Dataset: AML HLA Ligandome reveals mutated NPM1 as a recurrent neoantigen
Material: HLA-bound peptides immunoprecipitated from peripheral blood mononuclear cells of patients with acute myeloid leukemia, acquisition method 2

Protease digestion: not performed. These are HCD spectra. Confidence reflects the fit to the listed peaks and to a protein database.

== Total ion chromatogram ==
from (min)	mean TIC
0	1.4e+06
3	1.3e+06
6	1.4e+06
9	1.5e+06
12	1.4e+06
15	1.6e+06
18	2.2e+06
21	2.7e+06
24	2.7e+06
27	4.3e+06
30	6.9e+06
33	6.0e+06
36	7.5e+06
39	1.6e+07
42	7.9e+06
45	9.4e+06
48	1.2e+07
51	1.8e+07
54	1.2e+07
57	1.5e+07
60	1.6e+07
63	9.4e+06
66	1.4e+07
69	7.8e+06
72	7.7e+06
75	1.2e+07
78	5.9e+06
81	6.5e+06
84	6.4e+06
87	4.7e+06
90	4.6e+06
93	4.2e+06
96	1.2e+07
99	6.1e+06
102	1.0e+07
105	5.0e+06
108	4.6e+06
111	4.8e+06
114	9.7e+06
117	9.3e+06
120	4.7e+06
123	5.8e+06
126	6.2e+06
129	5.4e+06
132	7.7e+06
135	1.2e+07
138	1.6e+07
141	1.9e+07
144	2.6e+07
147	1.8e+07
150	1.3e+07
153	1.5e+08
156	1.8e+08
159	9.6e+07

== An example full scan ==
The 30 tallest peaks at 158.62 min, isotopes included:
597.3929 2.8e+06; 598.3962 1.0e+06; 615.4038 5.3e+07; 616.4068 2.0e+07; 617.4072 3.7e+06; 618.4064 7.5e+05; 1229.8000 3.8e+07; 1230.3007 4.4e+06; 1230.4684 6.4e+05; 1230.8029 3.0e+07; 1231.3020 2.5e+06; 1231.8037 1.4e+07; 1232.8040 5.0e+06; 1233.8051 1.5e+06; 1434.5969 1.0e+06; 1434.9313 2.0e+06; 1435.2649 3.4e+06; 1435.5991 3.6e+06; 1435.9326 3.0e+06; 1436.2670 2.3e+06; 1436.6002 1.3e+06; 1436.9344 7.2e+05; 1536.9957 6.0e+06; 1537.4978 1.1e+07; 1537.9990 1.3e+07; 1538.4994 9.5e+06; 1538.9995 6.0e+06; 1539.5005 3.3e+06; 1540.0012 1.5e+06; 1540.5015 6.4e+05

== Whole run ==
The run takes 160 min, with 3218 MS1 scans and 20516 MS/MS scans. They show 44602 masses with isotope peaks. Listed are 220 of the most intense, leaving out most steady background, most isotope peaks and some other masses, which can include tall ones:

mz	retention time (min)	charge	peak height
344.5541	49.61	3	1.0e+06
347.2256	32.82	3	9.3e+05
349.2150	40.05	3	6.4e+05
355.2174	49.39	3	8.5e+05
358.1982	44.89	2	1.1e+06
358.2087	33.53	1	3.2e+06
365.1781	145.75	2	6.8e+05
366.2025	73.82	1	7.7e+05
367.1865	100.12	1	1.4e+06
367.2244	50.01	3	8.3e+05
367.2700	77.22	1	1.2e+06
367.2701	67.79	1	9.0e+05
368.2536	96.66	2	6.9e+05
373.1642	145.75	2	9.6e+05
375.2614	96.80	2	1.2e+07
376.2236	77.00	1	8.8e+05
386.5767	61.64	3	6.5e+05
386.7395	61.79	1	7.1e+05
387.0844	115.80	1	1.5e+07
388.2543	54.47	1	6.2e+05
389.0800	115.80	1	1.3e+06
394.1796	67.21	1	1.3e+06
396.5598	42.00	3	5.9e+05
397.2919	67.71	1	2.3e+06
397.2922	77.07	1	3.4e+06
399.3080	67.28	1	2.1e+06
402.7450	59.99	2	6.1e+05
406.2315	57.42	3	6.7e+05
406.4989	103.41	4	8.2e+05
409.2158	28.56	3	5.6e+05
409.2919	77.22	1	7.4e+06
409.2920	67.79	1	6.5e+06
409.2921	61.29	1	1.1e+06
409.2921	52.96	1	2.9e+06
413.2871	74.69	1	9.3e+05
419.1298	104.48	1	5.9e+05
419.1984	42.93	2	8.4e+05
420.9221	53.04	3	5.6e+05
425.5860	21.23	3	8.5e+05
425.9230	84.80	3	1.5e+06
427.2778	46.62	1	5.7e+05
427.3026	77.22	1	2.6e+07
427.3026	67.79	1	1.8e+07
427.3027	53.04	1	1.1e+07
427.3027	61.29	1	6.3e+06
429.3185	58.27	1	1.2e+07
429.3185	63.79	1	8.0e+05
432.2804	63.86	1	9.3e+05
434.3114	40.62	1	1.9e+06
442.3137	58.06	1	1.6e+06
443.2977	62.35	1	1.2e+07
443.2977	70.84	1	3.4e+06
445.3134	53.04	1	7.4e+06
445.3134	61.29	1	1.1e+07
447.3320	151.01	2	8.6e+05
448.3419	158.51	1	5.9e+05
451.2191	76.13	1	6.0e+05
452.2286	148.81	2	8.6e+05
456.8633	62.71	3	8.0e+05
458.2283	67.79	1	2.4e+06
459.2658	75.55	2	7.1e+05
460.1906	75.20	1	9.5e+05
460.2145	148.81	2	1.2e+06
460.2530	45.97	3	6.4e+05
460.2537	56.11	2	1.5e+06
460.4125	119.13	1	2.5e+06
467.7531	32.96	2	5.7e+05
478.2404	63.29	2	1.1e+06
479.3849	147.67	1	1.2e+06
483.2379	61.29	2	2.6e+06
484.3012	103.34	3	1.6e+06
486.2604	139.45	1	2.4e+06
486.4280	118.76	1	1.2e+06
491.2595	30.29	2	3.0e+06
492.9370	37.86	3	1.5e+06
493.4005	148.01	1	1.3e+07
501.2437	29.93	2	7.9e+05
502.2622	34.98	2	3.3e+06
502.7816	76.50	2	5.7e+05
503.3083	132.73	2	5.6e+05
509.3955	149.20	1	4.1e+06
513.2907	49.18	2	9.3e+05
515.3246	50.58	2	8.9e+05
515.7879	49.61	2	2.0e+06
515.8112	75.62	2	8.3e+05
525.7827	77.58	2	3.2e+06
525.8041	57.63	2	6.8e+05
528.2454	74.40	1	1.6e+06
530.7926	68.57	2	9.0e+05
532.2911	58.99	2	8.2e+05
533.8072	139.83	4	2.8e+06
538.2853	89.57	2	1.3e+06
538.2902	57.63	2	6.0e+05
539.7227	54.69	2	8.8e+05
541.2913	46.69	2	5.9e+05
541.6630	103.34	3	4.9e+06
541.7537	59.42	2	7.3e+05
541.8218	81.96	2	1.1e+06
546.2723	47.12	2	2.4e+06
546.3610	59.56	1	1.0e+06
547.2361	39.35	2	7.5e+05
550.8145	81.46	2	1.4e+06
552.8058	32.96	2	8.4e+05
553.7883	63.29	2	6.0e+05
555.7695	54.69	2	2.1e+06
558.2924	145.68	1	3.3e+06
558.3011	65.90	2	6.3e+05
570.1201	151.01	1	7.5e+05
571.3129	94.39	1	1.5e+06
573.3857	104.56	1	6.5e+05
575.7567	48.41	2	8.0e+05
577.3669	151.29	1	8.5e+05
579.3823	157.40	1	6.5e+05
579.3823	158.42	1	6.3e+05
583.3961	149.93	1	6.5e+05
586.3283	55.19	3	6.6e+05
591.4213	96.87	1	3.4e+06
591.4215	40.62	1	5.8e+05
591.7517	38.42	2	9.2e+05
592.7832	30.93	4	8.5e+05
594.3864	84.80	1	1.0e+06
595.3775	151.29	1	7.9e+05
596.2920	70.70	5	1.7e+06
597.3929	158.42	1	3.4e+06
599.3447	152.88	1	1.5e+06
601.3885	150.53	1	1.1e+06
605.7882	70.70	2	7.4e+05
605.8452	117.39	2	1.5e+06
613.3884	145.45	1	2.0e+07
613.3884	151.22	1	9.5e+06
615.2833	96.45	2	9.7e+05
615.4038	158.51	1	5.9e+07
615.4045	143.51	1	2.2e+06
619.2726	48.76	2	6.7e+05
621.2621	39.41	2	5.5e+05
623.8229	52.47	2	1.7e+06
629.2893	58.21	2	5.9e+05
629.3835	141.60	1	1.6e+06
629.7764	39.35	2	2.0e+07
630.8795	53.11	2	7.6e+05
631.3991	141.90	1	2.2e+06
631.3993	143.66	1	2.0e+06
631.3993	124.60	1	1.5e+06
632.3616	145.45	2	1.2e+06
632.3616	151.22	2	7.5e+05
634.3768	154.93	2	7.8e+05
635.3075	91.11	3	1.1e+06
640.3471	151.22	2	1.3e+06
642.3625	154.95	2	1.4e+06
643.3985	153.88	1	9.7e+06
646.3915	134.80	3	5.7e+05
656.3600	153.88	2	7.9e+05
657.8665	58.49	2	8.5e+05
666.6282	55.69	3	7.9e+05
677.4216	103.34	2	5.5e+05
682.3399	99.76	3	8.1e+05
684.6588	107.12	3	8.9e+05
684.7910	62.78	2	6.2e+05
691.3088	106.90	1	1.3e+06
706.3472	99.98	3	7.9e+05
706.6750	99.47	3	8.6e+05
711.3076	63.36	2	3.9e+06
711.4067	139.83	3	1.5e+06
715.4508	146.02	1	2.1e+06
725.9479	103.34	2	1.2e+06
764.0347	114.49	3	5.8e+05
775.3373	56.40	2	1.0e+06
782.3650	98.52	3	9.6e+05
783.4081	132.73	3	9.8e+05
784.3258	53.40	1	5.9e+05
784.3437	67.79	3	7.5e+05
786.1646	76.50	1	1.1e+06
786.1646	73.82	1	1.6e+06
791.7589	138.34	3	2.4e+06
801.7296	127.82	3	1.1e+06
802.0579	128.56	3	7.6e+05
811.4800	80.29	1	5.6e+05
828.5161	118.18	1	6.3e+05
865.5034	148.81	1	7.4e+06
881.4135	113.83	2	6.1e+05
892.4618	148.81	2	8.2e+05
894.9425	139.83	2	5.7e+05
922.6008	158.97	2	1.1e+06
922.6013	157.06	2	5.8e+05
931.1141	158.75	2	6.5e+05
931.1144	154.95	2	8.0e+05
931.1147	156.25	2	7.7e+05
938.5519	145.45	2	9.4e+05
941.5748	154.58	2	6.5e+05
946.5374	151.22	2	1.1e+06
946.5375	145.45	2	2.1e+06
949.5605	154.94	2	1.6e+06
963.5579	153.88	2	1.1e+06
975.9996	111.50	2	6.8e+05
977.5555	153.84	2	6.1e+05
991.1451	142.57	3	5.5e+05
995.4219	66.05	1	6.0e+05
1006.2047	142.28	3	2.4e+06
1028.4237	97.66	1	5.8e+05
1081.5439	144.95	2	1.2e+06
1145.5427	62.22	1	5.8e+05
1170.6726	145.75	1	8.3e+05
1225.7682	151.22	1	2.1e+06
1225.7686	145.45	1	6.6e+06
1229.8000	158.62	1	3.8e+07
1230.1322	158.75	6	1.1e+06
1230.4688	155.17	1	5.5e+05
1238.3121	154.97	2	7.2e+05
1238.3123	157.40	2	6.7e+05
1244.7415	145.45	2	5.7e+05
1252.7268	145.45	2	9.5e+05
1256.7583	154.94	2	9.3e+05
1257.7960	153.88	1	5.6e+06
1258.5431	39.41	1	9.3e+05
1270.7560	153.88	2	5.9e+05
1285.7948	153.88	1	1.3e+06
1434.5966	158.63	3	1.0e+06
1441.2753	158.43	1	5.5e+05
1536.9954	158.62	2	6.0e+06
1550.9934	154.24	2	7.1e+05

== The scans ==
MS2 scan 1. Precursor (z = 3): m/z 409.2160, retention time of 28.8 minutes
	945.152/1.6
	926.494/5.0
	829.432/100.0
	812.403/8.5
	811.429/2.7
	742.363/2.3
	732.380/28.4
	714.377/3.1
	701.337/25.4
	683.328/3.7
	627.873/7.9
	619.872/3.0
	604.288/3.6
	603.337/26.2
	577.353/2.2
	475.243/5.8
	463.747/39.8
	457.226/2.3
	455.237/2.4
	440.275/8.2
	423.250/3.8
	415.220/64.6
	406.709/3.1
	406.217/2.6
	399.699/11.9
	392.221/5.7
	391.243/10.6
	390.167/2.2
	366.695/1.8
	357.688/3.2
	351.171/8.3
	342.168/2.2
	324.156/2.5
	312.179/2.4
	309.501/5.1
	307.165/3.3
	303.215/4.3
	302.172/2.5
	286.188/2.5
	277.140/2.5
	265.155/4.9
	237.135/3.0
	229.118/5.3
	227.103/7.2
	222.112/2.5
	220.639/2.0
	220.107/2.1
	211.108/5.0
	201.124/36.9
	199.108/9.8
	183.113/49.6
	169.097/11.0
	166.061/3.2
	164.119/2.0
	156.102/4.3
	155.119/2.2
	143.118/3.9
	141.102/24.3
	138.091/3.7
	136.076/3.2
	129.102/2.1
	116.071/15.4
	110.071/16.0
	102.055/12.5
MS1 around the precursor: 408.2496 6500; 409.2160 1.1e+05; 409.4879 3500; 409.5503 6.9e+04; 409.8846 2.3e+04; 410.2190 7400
Marked peaks:
303.22 y2 +RK
440.28 y3 +H
220.64 y3 2+
603.34 y4 +Y
302.17 y4 2+
732.38 y5 +E
366.70 y5 2+
829.43 y6 +P
415.22 y6 2+
926.49 y7 +P
463.75 y7 2+
309.50 y7 3+
229.12 b2 +EV
129.10 y1-H2O
286.19 y2-NH3
423.25 y3-NH3
714.38 y5-H2O
357.69 y5-H2O 2+
811.43 y6-H2O
812.40 y6-NH3
406.22 y6-H2O 2+
406.71 y6-NH3 2+
455.24 y7-NH3 2+
211.11 b2-H2O
102.06 a1
201.12 a2
141.10 internal AP-CO
169.10 internal AP
199.11 internal PE-CO
227.10 internal PE
324.16 internal PPE
390.17 internal PEY
683.33 internal PEYHR
110.07 immonium H
136.08 immonium Y
ID: EVAPPEYHRK, 0.99
Protein: Mortality factor 4-like protein 1 (MORF4L1, Q9UBU8)

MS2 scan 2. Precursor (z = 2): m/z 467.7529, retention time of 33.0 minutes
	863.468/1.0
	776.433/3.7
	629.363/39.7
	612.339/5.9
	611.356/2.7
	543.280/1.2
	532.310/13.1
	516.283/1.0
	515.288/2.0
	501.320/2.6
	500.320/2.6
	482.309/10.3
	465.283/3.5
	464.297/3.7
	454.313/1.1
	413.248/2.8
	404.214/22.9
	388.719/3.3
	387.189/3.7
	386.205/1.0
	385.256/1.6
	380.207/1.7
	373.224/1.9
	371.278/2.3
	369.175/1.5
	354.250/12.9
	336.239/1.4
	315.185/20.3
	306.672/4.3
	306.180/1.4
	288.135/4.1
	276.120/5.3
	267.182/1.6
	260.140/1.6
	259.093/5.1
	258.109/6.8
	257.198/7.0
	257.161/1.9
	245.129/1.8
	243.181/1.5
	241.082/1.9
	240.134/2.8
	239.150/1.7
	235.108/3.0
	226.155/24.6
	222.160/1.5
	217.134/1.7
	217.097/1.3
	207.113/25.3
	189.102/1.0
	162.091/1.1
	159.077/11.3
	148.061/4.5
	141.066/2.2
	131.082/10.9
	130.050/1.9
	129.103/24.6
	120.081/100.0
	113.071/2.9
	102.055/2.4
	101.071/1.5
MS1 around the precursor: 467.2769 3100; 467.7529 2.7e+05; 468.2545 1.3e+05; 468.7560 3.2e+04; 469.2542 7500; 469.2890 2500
Marked peaks:
148.06 y1 +E
276.12 y2 +Q
404.21 y3 +K
532.31 y4 +K
629.36 y5 +P
315.19 y5 2+
776.43 y6 +F
388.72 y6 2+
863.47 y7 +S
159.08 b2 +AS
130.05 y1-H2O
258.11 y2-H2O
259.09 y2-NH3
386.21 y3-H2O
387.19 y3-NH3
515.29 y4-NH3
611.36 y5-H2O
612.34 y5-NH3
306.18 y5-H2O 2+
306.67 y5-NH3 2+
380.21 y6-NH3 2+
141.07 b2-H2O
288.14 b3-H2O
131.08 a2
207.11 internal SF-CO
217.10 internal SF-H2O
217.13 internal FP-CO
226.16 internal PK
235.11 internal SF
245.13 internal FP
257.16 internal KQ
257.20 internal KK
354.25 internal PKK
373.22 internal FPK
385.26 internal KKQ
482.31 internal PKKQ
501.32 internal FPKK
101.07 immonium Q
102.06 immonium E
120.08 immonium F
ID: ASFPKKQE, 0.99
Protein: Cytochrome c oxidase subunit 7A2, mitochondrial (COX7A2, P14406)

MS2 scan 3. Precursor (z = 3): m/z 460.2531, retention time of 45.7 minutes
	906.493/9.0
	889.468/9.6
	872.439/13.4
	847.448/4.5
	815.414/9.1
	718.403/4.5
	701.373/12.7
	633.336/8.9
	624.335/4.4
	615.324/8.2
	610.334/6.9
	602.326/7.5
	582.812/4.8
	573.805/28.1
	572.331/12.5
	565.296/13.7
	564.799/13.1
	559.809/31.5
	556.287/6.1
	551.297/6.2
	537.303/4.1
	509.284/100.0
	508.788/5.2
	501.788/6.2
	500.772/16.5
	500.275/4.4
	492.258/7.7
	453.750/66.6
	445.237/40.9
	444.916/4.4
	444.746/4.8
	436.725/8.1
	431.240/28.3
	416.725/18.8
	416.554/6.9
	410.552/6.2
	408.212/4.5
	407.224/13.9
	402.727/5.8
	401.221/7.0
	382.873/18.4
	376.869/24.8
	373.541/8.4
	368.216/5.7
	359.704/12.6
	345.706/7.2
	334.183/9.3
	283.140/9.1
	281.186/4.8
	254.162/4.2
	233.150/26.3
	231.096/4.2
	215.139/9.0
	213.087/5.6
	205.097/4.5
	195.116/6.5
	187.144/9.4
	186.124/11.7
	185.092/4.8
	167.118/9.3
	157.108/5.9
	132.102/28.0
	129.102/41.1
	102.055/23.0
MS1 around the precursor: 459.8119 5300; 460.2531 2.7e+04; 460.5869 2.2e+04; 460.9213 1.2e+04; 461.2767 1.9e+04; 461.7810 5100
Marked peaks:
132.10 y1 +L
233.15 y2 +T
157.11 b2 2+ +RR
718.40 b5 +YLE
359.70 b5 2+
416.73 b6 2+ +N
889.47 b7 +G
445.24 b7 2+
509.28 b8 2+ +K
573.81 b9 2+ +E
624.34 b10 2+ +T
215.14 y2-H2O
572.33 b4-NH3
701.37 b5-NH3
815.41 b6-NH3
408.21 b6-NH3 2+
872.44 b7-NH3
436.73 b7-NH3 2+
500.28 b8-H2O 2+
500.77 b8-NH3 2+
564.80 b9-H2O 2+
565.30 b9-NH3 2+
615.32 b10-H2O 2+
186.12 internal GK
213.09 internal ET-H2O
231.10 internal ET
102.06 immonium E
ID: RRYLENGKETL, 0.99
Protein: HLA class I histocompatibility antigen, A alpha chain (HLA-A, P04439) (or a close relative)

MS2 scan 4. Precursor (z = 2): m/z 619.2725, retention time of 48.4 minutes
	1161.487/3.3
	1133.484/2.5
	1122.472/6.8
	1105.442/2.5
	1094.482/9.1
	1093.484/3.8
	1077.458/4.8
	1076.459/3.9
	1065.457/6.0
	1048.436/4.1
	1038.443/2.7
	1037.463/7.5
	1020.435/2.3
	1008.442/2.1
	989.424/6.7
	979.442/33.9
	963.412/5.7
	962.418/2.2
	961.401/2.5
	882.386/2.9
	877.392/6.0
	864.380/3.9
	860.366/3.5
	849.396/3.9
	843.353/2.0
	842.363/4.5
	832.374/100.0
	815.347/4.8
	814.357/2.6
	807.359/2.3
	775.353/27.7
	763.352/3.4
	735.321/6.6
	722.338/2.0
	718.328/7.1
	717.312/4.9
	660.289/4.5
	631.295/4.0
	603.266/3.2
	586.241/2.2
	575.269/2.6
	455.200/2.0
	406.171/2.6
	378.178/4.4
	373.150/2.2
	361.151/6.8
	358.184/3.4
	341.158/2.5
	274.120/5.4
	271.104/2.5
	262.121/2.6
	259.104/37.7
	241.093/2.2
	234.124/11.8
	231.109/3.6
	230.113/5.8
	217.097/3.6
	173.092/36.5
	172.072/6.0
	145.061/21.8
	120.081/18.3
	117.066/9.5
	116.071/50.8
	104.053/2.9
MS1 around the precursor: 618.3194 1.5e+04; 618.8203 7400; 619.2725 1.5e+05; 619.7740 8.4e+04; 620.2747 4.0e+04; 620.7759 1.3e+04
Marked peaks:
116.07 y1 +P
173.09 y2 +G
230.11 y3 +G
361.15 y4 +M
631.30 y6 +RN
718.33 y7 +S
775.35 y8 +G
832.37 y9 +G
979.44 y10 +F
1093.48 y11 +N
145.06 b2 +SG
259.10 b3 +N
406.17 b4 +F
763.35 b8
877.39 b9 +N
1008.44 b10 +M
1065.46 b11 +G
1122.47 b12 +G
814.36 y9-H2O
815.35 y9-NH3
962.42 y10-NH3
1076.46 y11-NH3
1133.48 y12-NH3
241.09 b3-H2O
860.37 b9-NH3
1048.44 b11-NH3
1105.44 b12-NH3
117.07 a2
231.11 a3
378.18 a4
849.40 a9
1037.46 a11
1094.48 a12
172.07 internal GN
234.12 internal NF-CO
262.12 internal NF
358.18 internal SRN
104.05 immonium M
120.08 immonium F
1077.46 y11-NH3 13C
ID: SGNFGGSRNMGGP, 0.99
Protein: Heterogeneous nuclear ribonucleoproteins A2/B1 (HNRNPA2B1, P22626)

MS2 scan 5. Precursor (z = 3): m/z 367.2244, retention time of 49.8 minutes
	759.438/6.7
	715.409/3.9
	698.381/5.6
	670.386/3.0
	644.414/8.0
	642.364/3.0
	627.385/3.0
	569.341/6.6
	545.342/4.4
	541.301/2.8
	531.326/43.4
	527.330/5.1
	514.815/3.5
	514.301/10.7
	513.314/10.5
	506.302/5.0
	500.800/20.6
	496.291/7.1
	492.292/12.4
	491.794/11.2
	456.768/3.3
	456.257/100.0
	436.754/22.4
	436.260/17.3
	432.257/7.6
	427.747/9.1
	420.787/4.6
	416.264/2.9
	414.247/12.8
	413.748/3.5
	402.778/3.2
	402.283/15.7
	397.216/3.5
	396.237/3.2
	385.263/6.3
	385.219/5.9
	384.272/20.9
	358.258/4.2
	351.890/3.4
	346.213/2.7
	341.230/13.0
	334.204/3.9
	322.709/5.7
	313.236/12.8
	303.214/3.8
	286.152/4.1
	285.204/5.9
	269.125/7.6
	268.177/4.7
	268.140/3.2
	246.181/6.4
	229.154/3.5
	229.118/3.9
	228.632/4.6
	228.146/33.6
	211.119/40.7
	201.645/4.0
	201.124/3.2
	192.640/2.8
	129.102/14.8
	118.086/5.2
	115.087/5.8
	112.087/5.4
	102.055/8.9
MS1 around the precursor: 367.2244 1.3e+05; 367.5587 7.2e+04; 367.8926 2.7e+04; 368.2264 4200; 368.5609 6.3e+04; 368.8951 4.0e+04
Marked peaks:
118.09 y1 +V
246.18 y2 +K
402.28 y3 +R
201.65 y3 2+
531.33 y4 +E
644.41 y5 +L
322.71 y5 2+
759.44 y6 +D
514.82 y8 2+ +RL
228.15 b2 +AR
341.23 b3 +L
456.26 b4 +D
228.63 b4 2+
569.34 b5 +L
698.38 b6 +E
427.75 b7 2+ +R
491.79 b8 2+ +K
229.15 y2-NH3
384.27 y3-H2O
513.31 y4-H2O
514.30 y4-NH3
627.39 y5-NH3
506.30 y8-NH3 2+
211.12 b2-NH3
313.24 a3
670.39 a6
201.12 internal LD-CO
229.12 internal LD
268.14 internal ER-H2O
285.20 internal RK
286.15 internal ER
385.22 internal RLD
396.24 internal ERK-H2O
414.25 internal ERK
527.33 internal LERK
102.06 immonium E
112.09 immonium R-NH3
492.29 b8 2+ 13C
ID: ARLDLERKV, 0.99
Protein: Vimentin (VIM, P08670)

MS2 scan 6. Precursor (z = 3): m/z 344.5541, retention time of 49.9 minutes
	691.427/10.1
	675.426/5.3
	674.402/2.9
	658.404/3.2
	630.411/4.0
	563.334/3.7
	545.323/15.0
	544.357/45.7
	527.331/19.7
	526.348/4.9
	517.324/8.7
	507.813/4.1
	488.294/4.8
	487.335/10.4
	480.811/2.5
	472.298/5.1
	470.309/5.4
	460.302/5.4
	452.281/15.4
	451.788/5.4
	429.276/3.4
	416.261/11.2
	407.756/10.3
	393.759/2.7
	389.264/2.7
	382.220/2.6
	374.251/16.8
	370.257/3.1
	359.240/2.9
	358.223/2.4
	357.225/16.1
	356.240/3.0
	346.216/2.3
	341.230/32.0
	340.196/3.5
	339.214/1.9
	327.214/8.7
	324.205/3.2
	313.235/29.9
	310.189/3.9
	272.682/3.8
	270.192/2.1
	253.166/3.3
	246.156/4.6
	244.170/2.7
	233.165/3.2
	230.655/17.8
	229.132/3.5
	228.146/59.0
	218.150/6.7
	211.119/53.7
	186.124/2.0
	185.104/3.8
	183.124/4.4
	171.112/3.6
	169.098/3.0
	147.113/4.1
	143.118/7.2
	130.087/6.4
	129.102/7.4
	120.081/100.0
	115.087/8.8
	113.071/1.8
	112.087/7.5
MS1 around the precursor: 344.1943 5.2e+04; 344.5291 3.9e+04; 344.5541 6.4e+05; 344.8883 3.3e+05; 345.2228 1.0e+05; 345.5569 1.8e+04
Marked peaks:
147.11 y1 +K
218.15 y2 +A
374.25 y3 +R
487.34 y4 +I
244.17 y4 2+
544.36 y5 +G
272.68 y5 2+
691.43 y6 +F
346.22 y6 2+
480.81 y8 2+ +RL
228.15 b2 +AR
341.23 b3 +L
488.29 b4 +F
545.32 b5 +G
658.40 b6 +I
407.76 b7 2+ +R
129.10 y1-H2O
130.09 y1-NH3
356.24 y3-H2O
357.23 y3-NH3
470.31 y4-NH3
527.33 y5-NH3
674.40 y6-NH3
472.30 y8-NH3 2+
211.12 b2-NH3
324.21 b3-NH3
313.24 a3
460.30 a4
517.32 a5
630.41 a6
143.12 internal GI-CO
171.11 internal GI
270.19 internal RL
327.21 internal GIR
112.09 immonium R-NH3
120.08 immonium F
ID: ARLFGIRAK, 0.99
Protein: Large ribosomal subunit protein eL13 (RPL13, P26373)

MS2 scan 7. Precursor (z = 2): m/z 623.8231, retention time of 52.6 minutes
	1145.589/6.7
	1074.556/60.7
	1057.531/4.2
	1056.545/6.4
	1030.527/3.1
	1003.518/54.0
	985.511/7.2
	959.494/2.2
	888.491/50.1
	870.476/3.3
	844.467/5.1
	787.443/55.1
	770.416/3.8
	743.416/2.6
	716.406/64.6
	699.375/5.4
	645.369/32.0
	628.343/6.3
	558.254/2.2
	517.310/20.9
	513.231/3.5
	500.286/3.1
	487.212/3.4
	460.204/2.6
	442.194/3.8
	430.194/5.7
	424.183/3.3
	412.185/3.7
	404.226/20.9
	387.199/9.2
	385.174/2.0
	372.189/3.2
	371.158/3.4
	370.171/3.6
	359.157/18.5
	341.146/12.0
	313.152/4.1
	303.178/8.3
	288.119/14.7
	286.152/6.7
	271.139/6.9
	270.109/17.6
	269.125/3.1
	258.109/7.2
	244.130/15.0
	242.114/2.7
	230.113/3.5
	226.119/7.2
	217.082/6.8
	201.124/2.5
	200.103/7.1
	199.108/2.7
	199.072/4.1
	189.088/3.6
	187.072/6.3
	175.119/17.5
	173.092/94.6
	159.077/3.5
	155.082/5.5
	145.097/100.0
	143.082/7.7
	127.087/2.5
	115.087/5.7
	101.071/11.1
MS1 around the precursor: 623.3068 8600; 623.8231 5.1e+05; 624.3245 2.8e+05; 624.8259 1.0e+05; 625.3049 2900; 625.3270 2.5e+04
Marked peaks:
175.12 y1 +R
303.18 y2 +Q
404.23 y3 +T
517.31 y4 +I
645.37 y5 +Q
716.41 y6 +A
787.44 y7 +A
888.49 y8 +T
1003.52 y9 +D
1074.56 y10 +A
1145.59 y11 +A
173.09 b2 +TA
244.13 b3 +A
359.16 b4 +D
460.20 b5 +T
286.15 y2-NH3
387.20 y3-NH3
500.29 y4-NH3
628.34 y5-NH3
699.38 y6-NH3
770.42 y7-NH3
870.48 y8-H2O
985.51 y9-H2O
1056.55 y10-H2O
1057.53 y10-NH3
155.08 b2-H2O
226.12 b3-H2O
341.15 b4-H2O
442.19 b5-H2O
513.23 b6-H2O
145.10 a2
115.09 internal AA-CO
143.08 internal AA
159.08 internal AD-CO
187.07 internal AD
189.09 internal DT-CO
199.07 internal DT-H2O
200.10 internal AQ
217.08 internal DT
230.11 internal TQ
258.11 internal AAD
270.11 internal ADT-H2O
271.14 internal AAQ
288.12 internal ADT
372.19 internal TAAQ
101.07 immonium Q
ID: TAADTAAQITQR, 0.99
Protein: HLA class I histocompatibility antigen, B alpha chain (HLA-B, P01889) (or a close relative)

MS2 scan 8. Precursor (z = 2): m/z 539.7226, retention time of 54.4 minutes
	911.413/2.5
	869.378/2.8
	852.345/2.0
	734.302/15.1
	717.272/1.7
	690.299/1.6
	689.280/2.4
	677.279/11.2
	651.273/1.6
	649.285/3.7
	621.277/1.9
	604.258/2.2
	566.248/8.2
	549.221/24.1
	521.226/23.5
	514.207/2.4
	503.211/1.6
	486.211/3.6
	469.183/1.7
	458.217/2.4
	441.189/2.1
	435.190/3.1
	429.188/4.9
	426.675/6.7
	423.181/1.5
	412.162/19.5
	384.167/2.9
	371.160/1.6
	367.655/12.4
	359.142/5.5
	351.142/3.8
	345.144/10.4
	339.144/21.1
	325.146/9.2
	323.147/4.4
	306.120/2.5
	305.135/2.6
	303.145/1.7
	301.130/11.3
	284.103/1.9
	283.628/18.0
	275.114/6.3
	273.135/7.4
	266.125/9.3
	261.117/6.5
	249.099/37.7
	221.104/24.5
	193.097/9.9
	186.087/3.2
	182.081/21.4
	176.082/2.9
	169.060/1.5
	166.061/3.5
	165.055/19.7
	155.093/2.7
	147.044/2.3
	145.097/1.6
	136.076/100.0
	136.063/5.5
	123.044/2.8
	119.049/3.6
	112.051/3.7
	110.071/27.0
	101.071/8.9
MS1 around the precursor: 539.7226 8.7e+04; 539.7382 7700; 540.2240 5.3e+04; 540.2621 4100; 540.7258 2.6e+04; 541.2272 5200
Marked peaks:
182.08 y1 +Y
345.14 y2 +Y
249.10 b2 +[Gln->pyro-Glu]-QH
412.16 b3 +Y
549.22 b4 +H
275.11 b4 2+
677.28 b5 +Q
339.14 b5 2+
734.30 b6 +G
367.66 b6 2+
717.27 b6-NH3
359.14 b6-NH3 2+
221.10 a2
384.17 a3
521.23 a4
649.29 a5
186.09 internal QG
266.13 internal HQ
273.14 internal HY-CO
301.13 internal HY
323.15 internal HQG
429.19 internal YHQ
486.21 internal YHQG
566.25 internal HYHQ
101.07 immonium Q
110.07 immonium H
136.08 immonium Y
ID: [Gln->pyro-Glu]-QHYHQGYY, 0.99
Protein: Heterogeneous nuclear ribonucleoprotein U (HNRNPU, Q00839)

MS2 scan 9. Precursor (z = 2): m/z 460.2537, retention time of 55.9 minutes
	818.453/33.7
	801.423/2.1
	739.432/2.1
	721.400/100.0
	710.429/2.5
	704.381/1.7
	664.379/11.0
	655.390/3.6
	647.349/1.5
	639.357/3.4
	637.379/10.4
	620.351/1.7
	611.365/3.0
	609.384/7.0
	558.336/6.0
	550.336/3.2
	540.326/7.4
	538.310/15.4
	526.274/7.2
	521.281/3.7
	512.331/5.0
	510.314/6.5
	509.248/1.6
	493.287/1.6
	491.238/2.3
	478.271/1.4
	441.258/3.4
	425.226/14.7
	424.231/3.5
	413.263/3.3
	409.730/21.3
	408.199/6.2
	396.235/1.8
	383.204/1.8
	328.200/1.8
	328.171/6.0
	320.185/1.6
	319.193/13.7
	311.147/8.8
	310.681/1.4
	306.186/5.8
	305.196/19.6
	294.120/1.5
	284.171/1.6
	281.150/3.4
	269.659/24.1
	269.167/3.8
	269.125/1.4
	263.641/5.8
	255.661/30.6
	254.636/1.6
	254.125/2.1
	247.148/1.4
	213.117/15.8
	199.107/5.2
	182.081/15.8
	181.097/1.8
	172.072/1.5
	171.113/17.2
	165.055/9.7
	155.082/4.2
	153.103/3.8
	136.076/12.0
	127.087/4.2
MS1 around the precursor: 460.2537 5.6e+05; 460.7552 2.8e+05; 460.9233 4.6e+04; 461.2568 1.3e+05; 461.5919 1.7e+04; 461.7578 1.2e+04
Marked peaks:
182.08 y1 +Y
281.15 y2 +V
550.34 y4 +RI
664.38 y5 +N
721.40 y6 +G
818.45 y7 +P
409.73 y7 2+
199.11 b2 +TP
526.27 b5 +GNR
263.64 b5 2+
639.36 b6 +I
320.19 b6 2+
647.35 y5-NH3
704.38 y6-NH3
801.42 y7-NH3
181.10 b2-H2O
509.25 b5-NH3
254.64 b5-H2O 2+
171.11 a2
611.37 a6
127.09 internal PG-CO
155.08 internal PG
172.07 internal GN
269.13 internal PGN
328.17 internal GNR
425.23 internal PGNR
441.26 internal GNRI
538.31 internal PGNRI
637.38 internal PGNRIV
136.08 immonium Y
ID: TPGNRIVY, 0.99
Protein: Large ribosomal subunit protein eL34 (RPL34, P49207)

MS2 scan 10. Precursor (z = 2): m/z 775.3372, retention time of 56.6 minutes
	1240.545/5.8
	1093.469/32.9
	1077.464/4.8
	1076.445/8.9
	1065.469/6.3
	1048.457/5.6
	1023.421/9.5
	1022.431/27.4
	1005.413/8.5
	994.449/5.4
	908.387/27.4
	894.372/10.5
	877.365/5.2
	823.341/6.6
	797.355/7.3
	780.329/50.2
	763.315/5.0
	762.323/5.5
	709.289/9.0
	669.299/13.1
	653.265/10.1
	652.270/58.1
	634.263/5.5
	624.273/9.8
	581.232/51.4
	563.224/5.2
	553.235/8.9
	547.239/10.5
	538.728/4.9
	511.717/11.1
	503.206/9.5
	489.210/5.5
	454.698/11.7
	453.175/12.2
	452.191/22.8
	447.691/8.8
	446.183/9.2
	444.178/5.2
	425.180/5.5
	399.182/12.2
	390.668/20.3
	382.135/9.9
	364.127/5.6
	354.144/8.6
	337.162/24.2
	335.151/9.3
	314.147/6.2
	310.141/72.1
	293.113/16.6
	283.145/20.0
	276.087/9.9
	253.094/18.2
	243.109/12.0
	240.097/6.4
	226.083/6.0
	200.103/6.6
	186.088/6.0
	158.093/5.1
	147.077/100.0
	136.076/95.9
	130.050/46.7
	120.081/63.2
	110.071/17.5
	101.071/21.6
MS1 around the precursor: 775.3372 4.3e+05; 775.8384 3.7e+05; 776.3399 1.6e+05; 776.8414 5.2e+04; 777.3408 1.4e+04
Marked peaks:
147.08 y1 +Q
310.14 y2 +Y
200.10 b2 +AQ
337.16 b3 +H
452.19 b4 +D
581.23 b5 +E
652.27 b6 +A
780.33 b7 +Q
390.67 b7 2+
908.39 b8 +Q
454.70 b8 2+
1022.43 b9 +N
511.72 b9 2+
1093.47 b10 +A
547.24 b10 2+
1240.55 b11 +F
130.05 y1-NH3
293.11 y2-NH3
563.22 b5-H2O
634.26 b6-H2O
762.32 b7-H2O
446.18 b8-NH3 2+
1005.41 b9-NH3
503.21 b9-NH3 2+
1076.45 b10-NH3
538.73 b10-NH3 2+
553.24 a5
624.27 a6
1065.47 a10
158.09 internal NA-CO
186.09 internal NA
243.11 internal QN
253.09 internal HD
314.15 internal QNA
364.13 internal HDE-H2O
382.14 internal HDE
453.18 internal HDEA
101.07 immonium Q
110.07 immonium H
120.08 immonium F
136.08 immonium Y
ID: AQHDEAQQNAFYQ, 0.99
Protein: Immunoglobulin G-binding protein A (spa, P38507, Staphylococcus aureus), a common contaminant

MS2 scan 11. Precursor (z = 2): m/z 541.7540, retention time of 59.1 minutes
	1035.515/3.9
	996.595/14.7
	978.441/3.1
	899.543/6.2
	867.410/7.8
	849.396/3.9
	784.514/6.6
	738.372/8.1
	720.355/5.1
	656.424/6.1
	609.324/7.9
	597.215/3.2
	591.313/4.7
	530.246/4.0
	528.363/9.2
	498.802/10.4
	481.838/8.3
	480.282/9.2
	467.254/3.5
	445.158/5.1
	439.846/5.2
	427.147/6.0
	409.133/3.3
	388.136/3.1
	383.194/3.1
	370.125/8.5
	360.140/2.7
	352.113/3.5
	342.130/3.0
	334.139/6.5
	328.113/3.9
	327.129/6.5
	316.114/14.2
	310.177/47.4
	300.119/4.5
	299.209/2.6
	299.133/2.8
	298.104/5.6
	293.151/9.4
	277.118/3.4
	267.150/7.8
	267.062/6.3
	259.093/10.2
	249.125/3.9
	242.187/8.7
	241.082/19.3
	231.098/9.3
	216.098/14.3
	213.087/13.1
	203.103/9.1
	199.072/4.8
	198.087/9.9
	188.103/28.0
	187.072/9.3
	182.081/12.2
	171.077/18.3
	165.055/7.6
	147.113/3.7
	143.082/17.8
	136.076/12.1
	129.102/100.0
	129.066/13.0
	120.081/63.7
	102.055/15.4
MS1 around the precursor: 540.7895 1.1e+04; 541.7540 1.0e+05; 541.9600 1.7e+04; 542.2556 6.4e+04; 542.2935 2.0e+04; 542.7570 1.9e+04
Marked peaks:
182.08 y1 +Y
310.18 y2 +K
480.28 y4 +GL
609.32 y5 +E
738.37 y6 +E
867.41 y7 +E
216.10 b2 +NT
293.15 y2-NH3
591.31 y5-H2O
720.36 y6-H2O
849.40 y7-H2O
198.09 b2-H2O
199.07 b2-NH3
327.13 b3-H2O
328.11 b3-NH3
188.10 a2
298.10 internal EEG-H2O
299.21 internal GLK
316.11 internal EEG
342.13 internal TEE-H2O
360.14 internal TEE
370.13 internal EEE-H2O
388.14 internal EEE
445.16 internal EEEG
102.06 immonium E
136.08 immonium Y
ID: NTEEEGLKY, 0.99
Protein: Bcl-2-associated transcription factor 1 (BCLAF1, Q9NYF8)

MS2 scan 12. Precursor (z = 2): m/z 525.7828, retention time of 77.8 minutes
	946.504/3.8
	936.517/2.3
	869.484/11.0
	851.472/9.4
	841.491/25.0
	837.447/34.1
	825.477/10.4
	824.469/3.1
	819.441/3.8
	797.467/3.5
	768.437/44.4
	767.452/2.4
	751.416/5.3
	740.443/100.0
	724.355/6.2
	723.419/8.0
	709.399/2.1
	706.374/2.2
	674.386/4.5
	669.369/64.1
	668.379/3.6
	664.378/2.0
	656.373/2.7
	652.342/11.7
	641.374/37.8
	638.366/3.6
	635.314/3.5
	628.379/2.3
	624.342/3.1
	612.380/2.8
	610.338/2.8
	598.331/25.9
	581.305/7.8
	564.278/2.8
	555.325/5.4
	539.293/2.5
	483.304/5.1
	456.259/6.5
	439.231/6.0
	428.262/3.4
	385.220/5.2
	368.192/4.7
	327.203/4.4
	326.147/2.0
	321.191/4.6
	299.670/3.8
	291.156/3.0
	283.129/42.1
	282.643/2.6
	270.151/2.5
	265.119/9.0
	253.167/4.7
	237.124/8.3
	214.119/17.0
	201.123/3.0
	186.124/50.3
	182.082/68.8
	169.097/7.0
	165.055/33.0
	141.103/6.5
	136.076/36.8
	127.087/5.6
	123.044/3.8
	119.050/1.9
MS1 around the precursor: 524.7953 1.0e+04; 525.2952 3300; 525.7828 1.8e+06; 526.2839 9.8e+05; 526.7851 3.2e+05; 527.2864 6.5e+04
Marked peaks:
182.08 y1 +Y
283.13 y2 +T
837.45 y7
936.52 y8 +V
214.12 b2 +NV
327.20 b3 +I
483.30 b4 +R
598.33 b5 +D
299.67 b5 2+
669.37 b6 +A
768.44 b7 +V
869.48 b8 +T
265.12 y2-H2O
819.44 y7-H2O
581.31 b5-NH3
291.16 b5-NH3 2+
652.34 b6-NH3
751.42 b7-NH3
851.47 b8-H2O
186.12 a2
641.37 a6
740.44 a7
841.49 a8
201.12 internal VT
385.22 internal IRD
456.26 internal IRDA
136.08 immonium Y
ID: NVIRDAVTY, 0.99
Protein: Histone H4 (H4C1, P62805)

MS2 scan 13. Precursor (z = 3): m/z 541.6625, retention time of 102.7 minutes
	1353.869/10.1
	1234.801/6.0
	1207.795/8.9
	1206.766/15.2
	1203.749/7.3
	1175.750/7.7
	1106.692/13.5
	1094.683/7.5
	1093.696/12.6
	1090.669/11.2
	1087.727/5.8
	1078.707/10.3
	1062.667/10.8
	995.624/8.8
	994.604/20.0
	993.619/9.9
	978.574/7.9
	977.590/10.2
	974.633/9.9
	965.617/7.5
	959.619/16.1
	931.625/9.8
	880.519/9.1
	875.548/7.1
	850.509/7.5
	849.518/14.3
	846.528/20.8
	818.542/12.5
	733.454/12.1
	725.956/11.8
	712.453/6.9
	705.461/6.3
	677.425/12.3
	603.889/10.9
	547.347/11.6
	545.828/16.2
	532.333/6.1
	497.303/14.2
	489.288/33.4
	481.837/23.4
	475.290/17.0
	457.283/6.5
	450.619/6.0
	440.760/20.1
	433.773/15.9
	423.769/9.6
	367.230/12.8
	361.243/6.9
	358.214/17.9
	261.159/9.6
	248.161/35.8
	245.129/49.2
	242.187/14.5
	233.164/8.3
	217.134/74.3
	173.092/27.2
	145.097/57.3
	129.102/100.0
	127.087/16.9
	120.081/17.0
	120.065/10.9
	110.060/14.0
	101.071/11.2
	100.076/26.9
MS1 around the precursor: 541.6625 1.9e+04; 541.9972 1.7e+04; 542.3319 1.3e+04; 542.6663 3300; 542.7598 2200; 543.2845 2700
Marked peaks:
120.07 y1 +T
248.16 y2 +K
361.24 y3 +L
994.60 y8
1093.70 y9 +V
547.35 y9 2+
1206.77 y10 +L
603.89 y10 2+
677.43 y11 2+ +F
725.96 y12 2+ +P
173.09 b2 +AT
977.59 y8-NH3
433.77 b8-H2O 2+
145.10 a2
358.21 internal PFL
457.28 internal PFLV
712.45 internal PFLVVR
101.07 immonium Q
120.08 immonium F
ID: ATPFLVVRHQLLKT, 0.99
Protein: Cytochrome c oxidase subunit 7C, mitochondrial (COX7C, P15954)

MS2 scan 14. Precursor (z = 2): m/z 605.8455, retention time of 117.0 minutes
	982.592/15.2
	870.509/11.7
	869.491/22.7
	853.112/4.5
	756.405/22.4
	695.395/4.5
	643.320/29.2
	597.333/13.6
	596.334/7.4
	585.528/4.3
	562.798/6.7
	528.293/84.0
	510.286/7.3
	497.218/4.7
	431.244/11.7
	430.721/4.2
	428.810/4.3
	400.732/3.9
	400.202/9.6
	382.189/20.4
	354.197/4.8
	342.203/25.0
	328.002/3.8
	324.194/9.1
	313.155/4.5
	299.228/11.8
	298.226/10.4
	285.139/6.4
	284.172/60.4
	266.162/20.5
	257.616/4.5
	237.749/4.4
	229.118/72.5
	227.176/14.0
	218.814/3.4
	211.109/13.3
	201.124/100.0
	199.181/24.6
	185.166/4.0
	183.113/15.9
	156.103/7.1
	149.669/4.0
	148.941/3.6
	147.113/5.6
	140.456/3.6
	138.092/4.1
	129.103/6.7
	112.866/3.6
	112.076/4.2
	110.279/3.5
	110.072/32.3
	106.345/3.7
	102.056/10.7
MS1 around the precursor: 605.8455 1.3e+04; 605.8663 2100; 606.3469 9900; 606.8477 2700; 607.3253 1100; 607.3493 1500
Marked peaks:
147.11 y1 +K
284.17 y2 +H
431.24 y3 +F
528.29 y4 +P
643.32 y5 +D
756.41 y6 +I
869.49 y7 +L
229.12 b2 +EV
342.20 b3 +I
129.10 y1-H2O
266.16 y2-H2O
510.29 y4-H2O
313.16 y5-H2O 2+
211.11 b2-H2O
324.19 b3-H2O
102.06 a1
201.12 a2
597.33 precursor-NH3 2+
199.18 internal IL-CO
227.18 internal IL
382.19 internal PFH
497.22 internal DPFH
110.07 immonium H
ID: EVILIDPFHK, 0.99
Protein: Large ribosomal subunit protein eL15 (RPL15, P61313)

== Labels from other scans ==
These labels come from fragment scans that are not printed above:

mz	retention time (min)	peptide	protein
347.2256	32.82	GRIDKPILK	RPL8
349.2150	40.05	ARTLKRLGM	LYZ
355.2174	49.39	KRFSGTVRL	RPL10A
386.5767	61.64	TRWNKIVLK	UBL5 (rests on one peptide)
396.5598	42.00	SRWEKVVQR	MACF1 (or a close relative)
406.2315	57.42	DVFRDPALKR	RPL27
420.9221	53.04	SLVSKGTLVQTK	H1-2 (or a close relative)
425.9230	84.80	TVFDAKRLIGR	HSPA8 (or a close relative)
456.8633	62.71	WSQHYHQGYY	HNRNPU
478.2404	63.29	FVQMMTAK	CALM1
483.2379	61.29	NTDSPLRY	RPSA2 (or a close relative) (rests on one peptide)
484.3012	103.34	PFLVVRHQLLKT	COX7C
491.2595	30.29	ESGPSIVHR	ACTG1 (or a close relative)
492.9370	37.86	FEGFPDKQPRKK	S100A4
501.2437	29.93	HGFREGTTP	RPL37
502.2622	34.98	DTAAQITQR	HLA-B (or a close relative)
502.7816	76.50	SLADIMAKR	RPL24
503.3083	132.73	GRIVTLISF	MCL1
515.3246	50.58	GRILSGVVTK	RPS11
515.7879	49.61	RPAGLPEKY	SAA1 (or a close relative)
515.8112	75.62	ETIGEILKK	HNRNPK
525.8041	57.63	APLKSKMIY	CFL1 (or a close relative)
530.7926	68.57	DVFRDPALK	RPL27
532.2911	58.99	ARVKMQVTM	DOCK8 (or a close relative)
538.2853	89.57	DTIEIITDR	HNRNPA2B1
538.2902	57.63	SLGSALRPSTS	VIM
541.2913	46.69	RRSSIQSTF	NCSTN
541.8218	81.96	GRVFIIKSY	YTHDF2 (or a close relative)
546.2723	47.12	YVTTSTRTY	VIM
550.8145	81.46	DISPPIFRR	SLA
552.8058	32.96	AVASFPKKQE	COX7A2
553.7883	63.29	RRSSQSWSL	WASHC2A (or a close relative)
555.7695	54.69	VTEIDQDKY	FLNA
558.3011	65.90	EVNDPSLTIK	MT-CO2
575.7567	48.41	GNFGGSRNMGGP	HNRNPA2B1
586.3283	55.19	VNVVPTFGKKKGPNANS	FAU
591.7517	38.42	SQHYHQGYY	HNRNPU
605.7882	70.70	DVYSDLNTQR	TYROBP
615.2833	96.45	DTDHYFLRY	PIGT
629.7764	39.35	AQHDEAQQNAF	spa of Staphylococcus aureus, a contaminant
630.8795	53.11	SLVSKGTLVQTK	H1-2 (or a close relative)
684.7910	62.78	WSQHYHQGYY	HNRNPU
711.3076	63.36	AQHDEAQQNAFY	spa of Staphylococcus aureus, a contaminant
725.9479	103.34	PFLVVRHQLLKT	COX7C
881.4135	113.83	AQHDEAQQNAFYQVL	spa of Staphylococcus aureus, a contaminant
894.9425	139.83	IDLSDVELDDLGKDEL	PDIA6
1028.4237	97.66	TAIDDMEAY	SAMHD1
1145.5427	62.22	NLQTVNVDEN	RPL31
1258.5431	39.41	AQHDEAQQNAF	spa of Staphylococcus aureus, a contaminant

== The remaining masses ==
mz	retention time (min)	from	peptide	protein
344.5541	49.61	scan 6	ARLFGIRAK	RPL13
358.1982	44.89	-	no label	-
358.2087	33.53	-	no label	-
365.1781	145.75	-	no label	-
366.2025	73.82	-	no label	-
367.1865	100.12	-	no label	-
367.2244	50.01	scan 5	ARLDLERKV	VIM
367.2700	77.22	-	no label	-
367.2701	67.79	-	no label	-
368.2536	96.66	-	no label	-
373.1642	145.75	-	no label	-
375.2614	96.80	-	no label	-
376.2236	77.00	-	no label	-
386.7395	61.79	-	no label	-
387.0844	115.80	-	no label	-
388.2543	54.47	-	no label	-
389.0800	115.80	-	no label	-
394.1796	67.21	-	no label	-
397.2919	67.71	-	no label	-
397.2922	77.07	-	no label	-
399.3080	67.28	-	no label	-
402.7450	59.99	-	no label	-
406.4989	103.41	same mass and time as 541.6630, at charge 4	ATPFLVVRHQLLKT	COX7C
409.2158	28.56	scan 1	EVAPPEYHRK	MORF4L1
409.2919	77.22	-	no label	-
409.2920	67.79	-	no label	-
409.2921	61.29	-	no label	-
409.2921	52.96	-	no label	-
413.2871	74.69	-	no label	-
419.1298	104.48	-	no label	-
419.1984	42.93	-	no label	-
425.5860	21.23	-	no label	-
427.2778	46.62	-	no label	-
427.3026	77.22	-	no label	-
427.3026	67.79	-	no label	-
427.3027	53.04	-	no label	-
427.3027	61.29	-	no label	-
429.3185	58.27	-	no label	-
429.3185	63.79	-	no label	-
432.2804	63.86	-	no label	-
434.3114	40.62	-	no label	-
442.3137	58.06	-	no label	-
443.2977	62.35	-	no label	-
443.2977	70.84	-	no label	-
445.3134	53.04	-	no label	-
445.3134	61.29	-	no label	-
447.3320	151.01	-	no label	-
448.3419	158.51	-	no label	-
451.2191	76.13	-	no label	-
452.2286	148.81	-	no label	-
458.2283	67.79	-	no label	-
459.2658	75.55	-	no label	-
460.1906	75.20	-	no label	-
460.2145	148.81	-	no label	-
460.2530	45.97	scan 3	RRYLENGKETL	HLA-A (or a close relative)
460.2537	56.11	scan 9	TPGNRIVY	RPL34
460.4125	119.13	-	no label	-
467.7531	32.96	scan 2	ASFPKKQE	COX7A2
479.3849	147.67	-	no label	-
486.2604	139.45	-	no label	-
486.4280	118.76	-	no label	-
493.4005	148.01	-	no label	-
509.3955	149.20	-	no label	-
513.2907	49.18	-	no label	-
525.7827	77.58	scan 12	NVIRDAVTY	H4C1
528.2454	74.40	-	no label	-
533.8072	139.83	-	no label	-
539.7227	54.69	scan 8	[Gln->pyro-Glu]-QHYHQGYY	HNRNPU
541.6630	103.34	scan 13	ATPFLVVRHQLLKT	COX7C
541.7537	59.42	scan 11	NTEEEGLKY	BCLAF1
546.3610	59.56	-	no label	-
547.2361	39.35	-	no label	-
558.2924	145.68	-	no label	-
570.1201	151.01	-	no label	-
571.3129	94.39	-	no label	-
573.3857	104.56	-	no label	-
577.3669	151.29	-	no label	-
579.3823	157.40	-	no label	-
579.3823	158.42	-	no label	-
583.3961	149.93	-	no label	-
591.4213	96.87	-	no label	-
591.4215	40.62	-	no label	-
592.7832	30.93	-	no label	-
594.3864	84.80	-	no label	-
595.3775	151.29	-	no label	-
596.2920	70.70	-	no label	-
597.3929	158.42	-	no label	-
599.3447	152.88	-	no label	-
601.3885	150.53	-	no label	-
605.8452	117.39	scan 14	EVILIDPFHK	RPL15
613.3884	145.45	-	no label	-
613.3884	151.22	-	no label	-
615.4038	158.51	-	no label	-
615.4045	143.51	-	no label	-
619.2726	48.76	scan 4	SGNFGGSRNMGGP	HNRNPA2B1
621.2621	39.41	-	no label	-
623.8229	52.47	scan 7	TAADTAAQITQR	HLA-B (or a close relative)
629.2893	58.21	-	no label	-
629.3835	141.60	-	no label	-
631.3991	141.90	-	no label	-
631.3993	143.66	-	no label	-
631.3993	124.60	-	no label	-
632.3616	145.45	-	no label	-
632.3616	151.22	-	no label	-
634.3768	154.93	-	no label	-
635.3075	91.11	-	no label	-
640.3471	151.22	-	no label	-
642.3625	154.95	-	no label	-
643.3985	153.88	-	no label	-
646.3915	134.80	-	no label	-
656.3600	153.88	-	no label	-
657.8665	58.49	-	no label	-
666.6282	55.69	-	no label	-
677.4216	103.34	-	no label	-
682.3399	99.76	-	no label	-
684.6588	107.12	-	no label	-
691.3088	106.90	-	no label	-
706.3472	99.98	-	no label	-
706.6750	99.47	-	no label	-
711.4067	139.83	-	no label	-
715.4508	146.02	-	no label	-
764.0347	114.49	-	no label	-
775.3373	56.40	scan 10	AQHDEAQQNAFYQ	spa of Staphylococcus aureus, a contaminant
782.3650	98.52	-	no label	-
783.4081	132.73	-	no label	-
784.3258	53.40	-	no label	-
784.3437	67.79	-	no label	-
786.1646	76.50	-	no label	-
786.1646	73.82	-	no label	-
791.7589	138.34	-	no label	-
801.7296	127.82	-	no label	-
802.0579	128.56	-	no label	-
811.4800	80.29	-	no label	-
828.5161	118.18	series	likely a PEG-type polymer or detergent, in a series 44.026 Da apart in neutral mass	-
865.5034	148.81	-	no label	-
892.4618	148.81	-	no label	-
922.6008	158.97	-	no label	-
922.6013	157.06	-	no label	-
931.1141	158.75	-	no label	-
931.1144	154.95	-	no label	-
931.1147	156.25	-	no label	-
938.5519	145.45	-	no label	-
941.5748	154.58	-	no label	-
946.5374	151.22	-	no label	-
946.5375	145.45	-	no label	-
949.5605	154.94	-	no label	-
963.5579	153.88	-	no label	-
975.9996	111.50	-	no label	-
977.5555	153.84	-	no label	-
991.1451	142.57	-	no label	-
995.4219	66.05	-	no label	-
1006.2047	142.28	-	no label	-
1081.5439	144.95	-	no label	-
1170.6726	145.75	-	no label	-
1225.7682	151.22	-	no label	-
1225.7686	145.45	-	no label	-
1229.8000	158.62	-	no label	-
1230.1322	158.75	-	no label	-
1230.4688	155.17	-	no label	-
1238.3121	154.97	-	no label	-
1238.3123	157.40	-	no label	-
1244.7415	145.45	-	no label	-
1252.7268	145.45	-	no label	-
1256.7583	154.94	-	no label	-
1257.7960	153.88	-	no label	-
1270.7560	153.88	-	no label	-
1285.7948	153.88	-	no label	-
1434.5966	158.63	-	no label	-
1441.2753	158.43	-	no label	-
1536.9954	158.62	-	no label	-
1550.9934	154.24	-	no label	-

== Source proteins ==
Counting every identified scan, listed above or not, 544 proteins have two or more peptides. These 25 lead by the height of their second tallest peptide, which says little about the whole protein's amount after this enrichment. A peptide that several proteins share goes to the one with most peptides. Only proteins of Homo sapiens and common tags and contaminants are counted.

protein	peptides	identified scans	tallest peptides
Immunoglobulin G-binding protein A (spa, P38507, Staphylococcus aureus), a common contaminant	18	44	2.0e+07 3.9e+06 1.0e+06
HLA class I histocompatibility antigen, B alpha chain (HLA-B, P01889)	6	14	3.3e+06 1.7e+06 4.3e+04
Cytochrome c oxidase subunit 7C, mitochondrial (COX7C, P15954)	8	30	4.9e+06 1.6e+06 8.4e+05
Vimentin (VIM, P08670)	78	152	2.4e+06 9.7e+05 8.3e+05
Heterogeneous nuclear ribonucleoprotein U (HNRNPU, Q00839)	20	44	1.5e+06 9.2e+05 8.8e+05
Heterogeneous nuclear ribonucleoproteins A2/B1 (HNRNPA2B1, P22626)	41	91	1.3e+06 8.0e+05 6.7e+05
Large ribosomal subunit protein eL27 (RPL27, P61353)	2	10	9.0e+05 6.7e+05
Cytochrome c oxidase subunit 7A2, mitochondrial (COX7A2, P14406)	4	12	8.4e+05 5.7e+05 1.7e+05
HLA class I histocompatibility antigen, A alpha chain (HLA-A, P04439)	8	21	6.4e+05 5.3e+05 2.2e+05
Large ribosomal subunit protein eL31 (RPL31, P62899)	10	19	5.8e+05 4.7e+05 3.1e+05
Deoxynucleoside triphosphate triphosphohydrolase SAMHD1 (SAMHD1, Q9Y3Z3)	8	21	5.8e+05 4.5e+05 4.0e+05
Small ribosomal subunit protein uS17 (RPS11, P62280)	17	34	8.9e+05 4.2e+05 1.8e+05
Dedicator of cytokinesis protein 8 (DOCK8, Q8NF50)	3	8	8.2e+05 3.9e+05 1.3e+05
SH3 domain-binding glutamic acid-rich-like protein 3 (SH3BGRL3, Q9H299)	3	6	4.9e+05 3.8e+05 1.1e+05
ATP synthase peripheral stalk subunit d, mitochondrial (ATP5PD, O75947)	2	6	4.8e+05 3.8e+05
Histone H4 (H4C1, P62805)	3	10	3.2e+06 3.7e+05 1.3e+05
Histone H1.2 (H1-2, P16403)	15	27	7.6e+05 3.6e+05 3.4e+05
Actin, cytoplasmic 2 (ACTG1, P63261) (or a close relative)	11	24	3.0e+06 3.5e+05 2.3e+05
Large ribosomal subunit protein eL13 (RPL13, P26373)	15	32	1.0e+06 3.2e+05 9.8e+04
Probable ATP-dependent RNA helicase DDX5 (DDX5, P17844)	6	12	4.2e+05 3.1e+05 1.1e+05
THO complex subunit 4 (ALYREF, Q86V81)	9	22	4.6e+05 3.0e+05 2.6e+05
Serum amyloid A-1 protein (SAA1, P0DJI8)	4	10	2.0e+06 2.9e+05 5.7e+04
Microtubule-actin cross-linking factor 1, isoforms 1/2/3/4/5 (MACF1, Q9UPN3)	6	10	5.9e+05 2.8e+05 3.3e+04
Mortality factor 4-like protein 1 (MORF4L1, Q9UBU8)	4	22	5.6e+05 2.6e+05 2.4e+05
Large ribosomal subunit protein uL3 (RPL3, P39023)	13	27	2.7e+05 2.5e+05 1.5e+05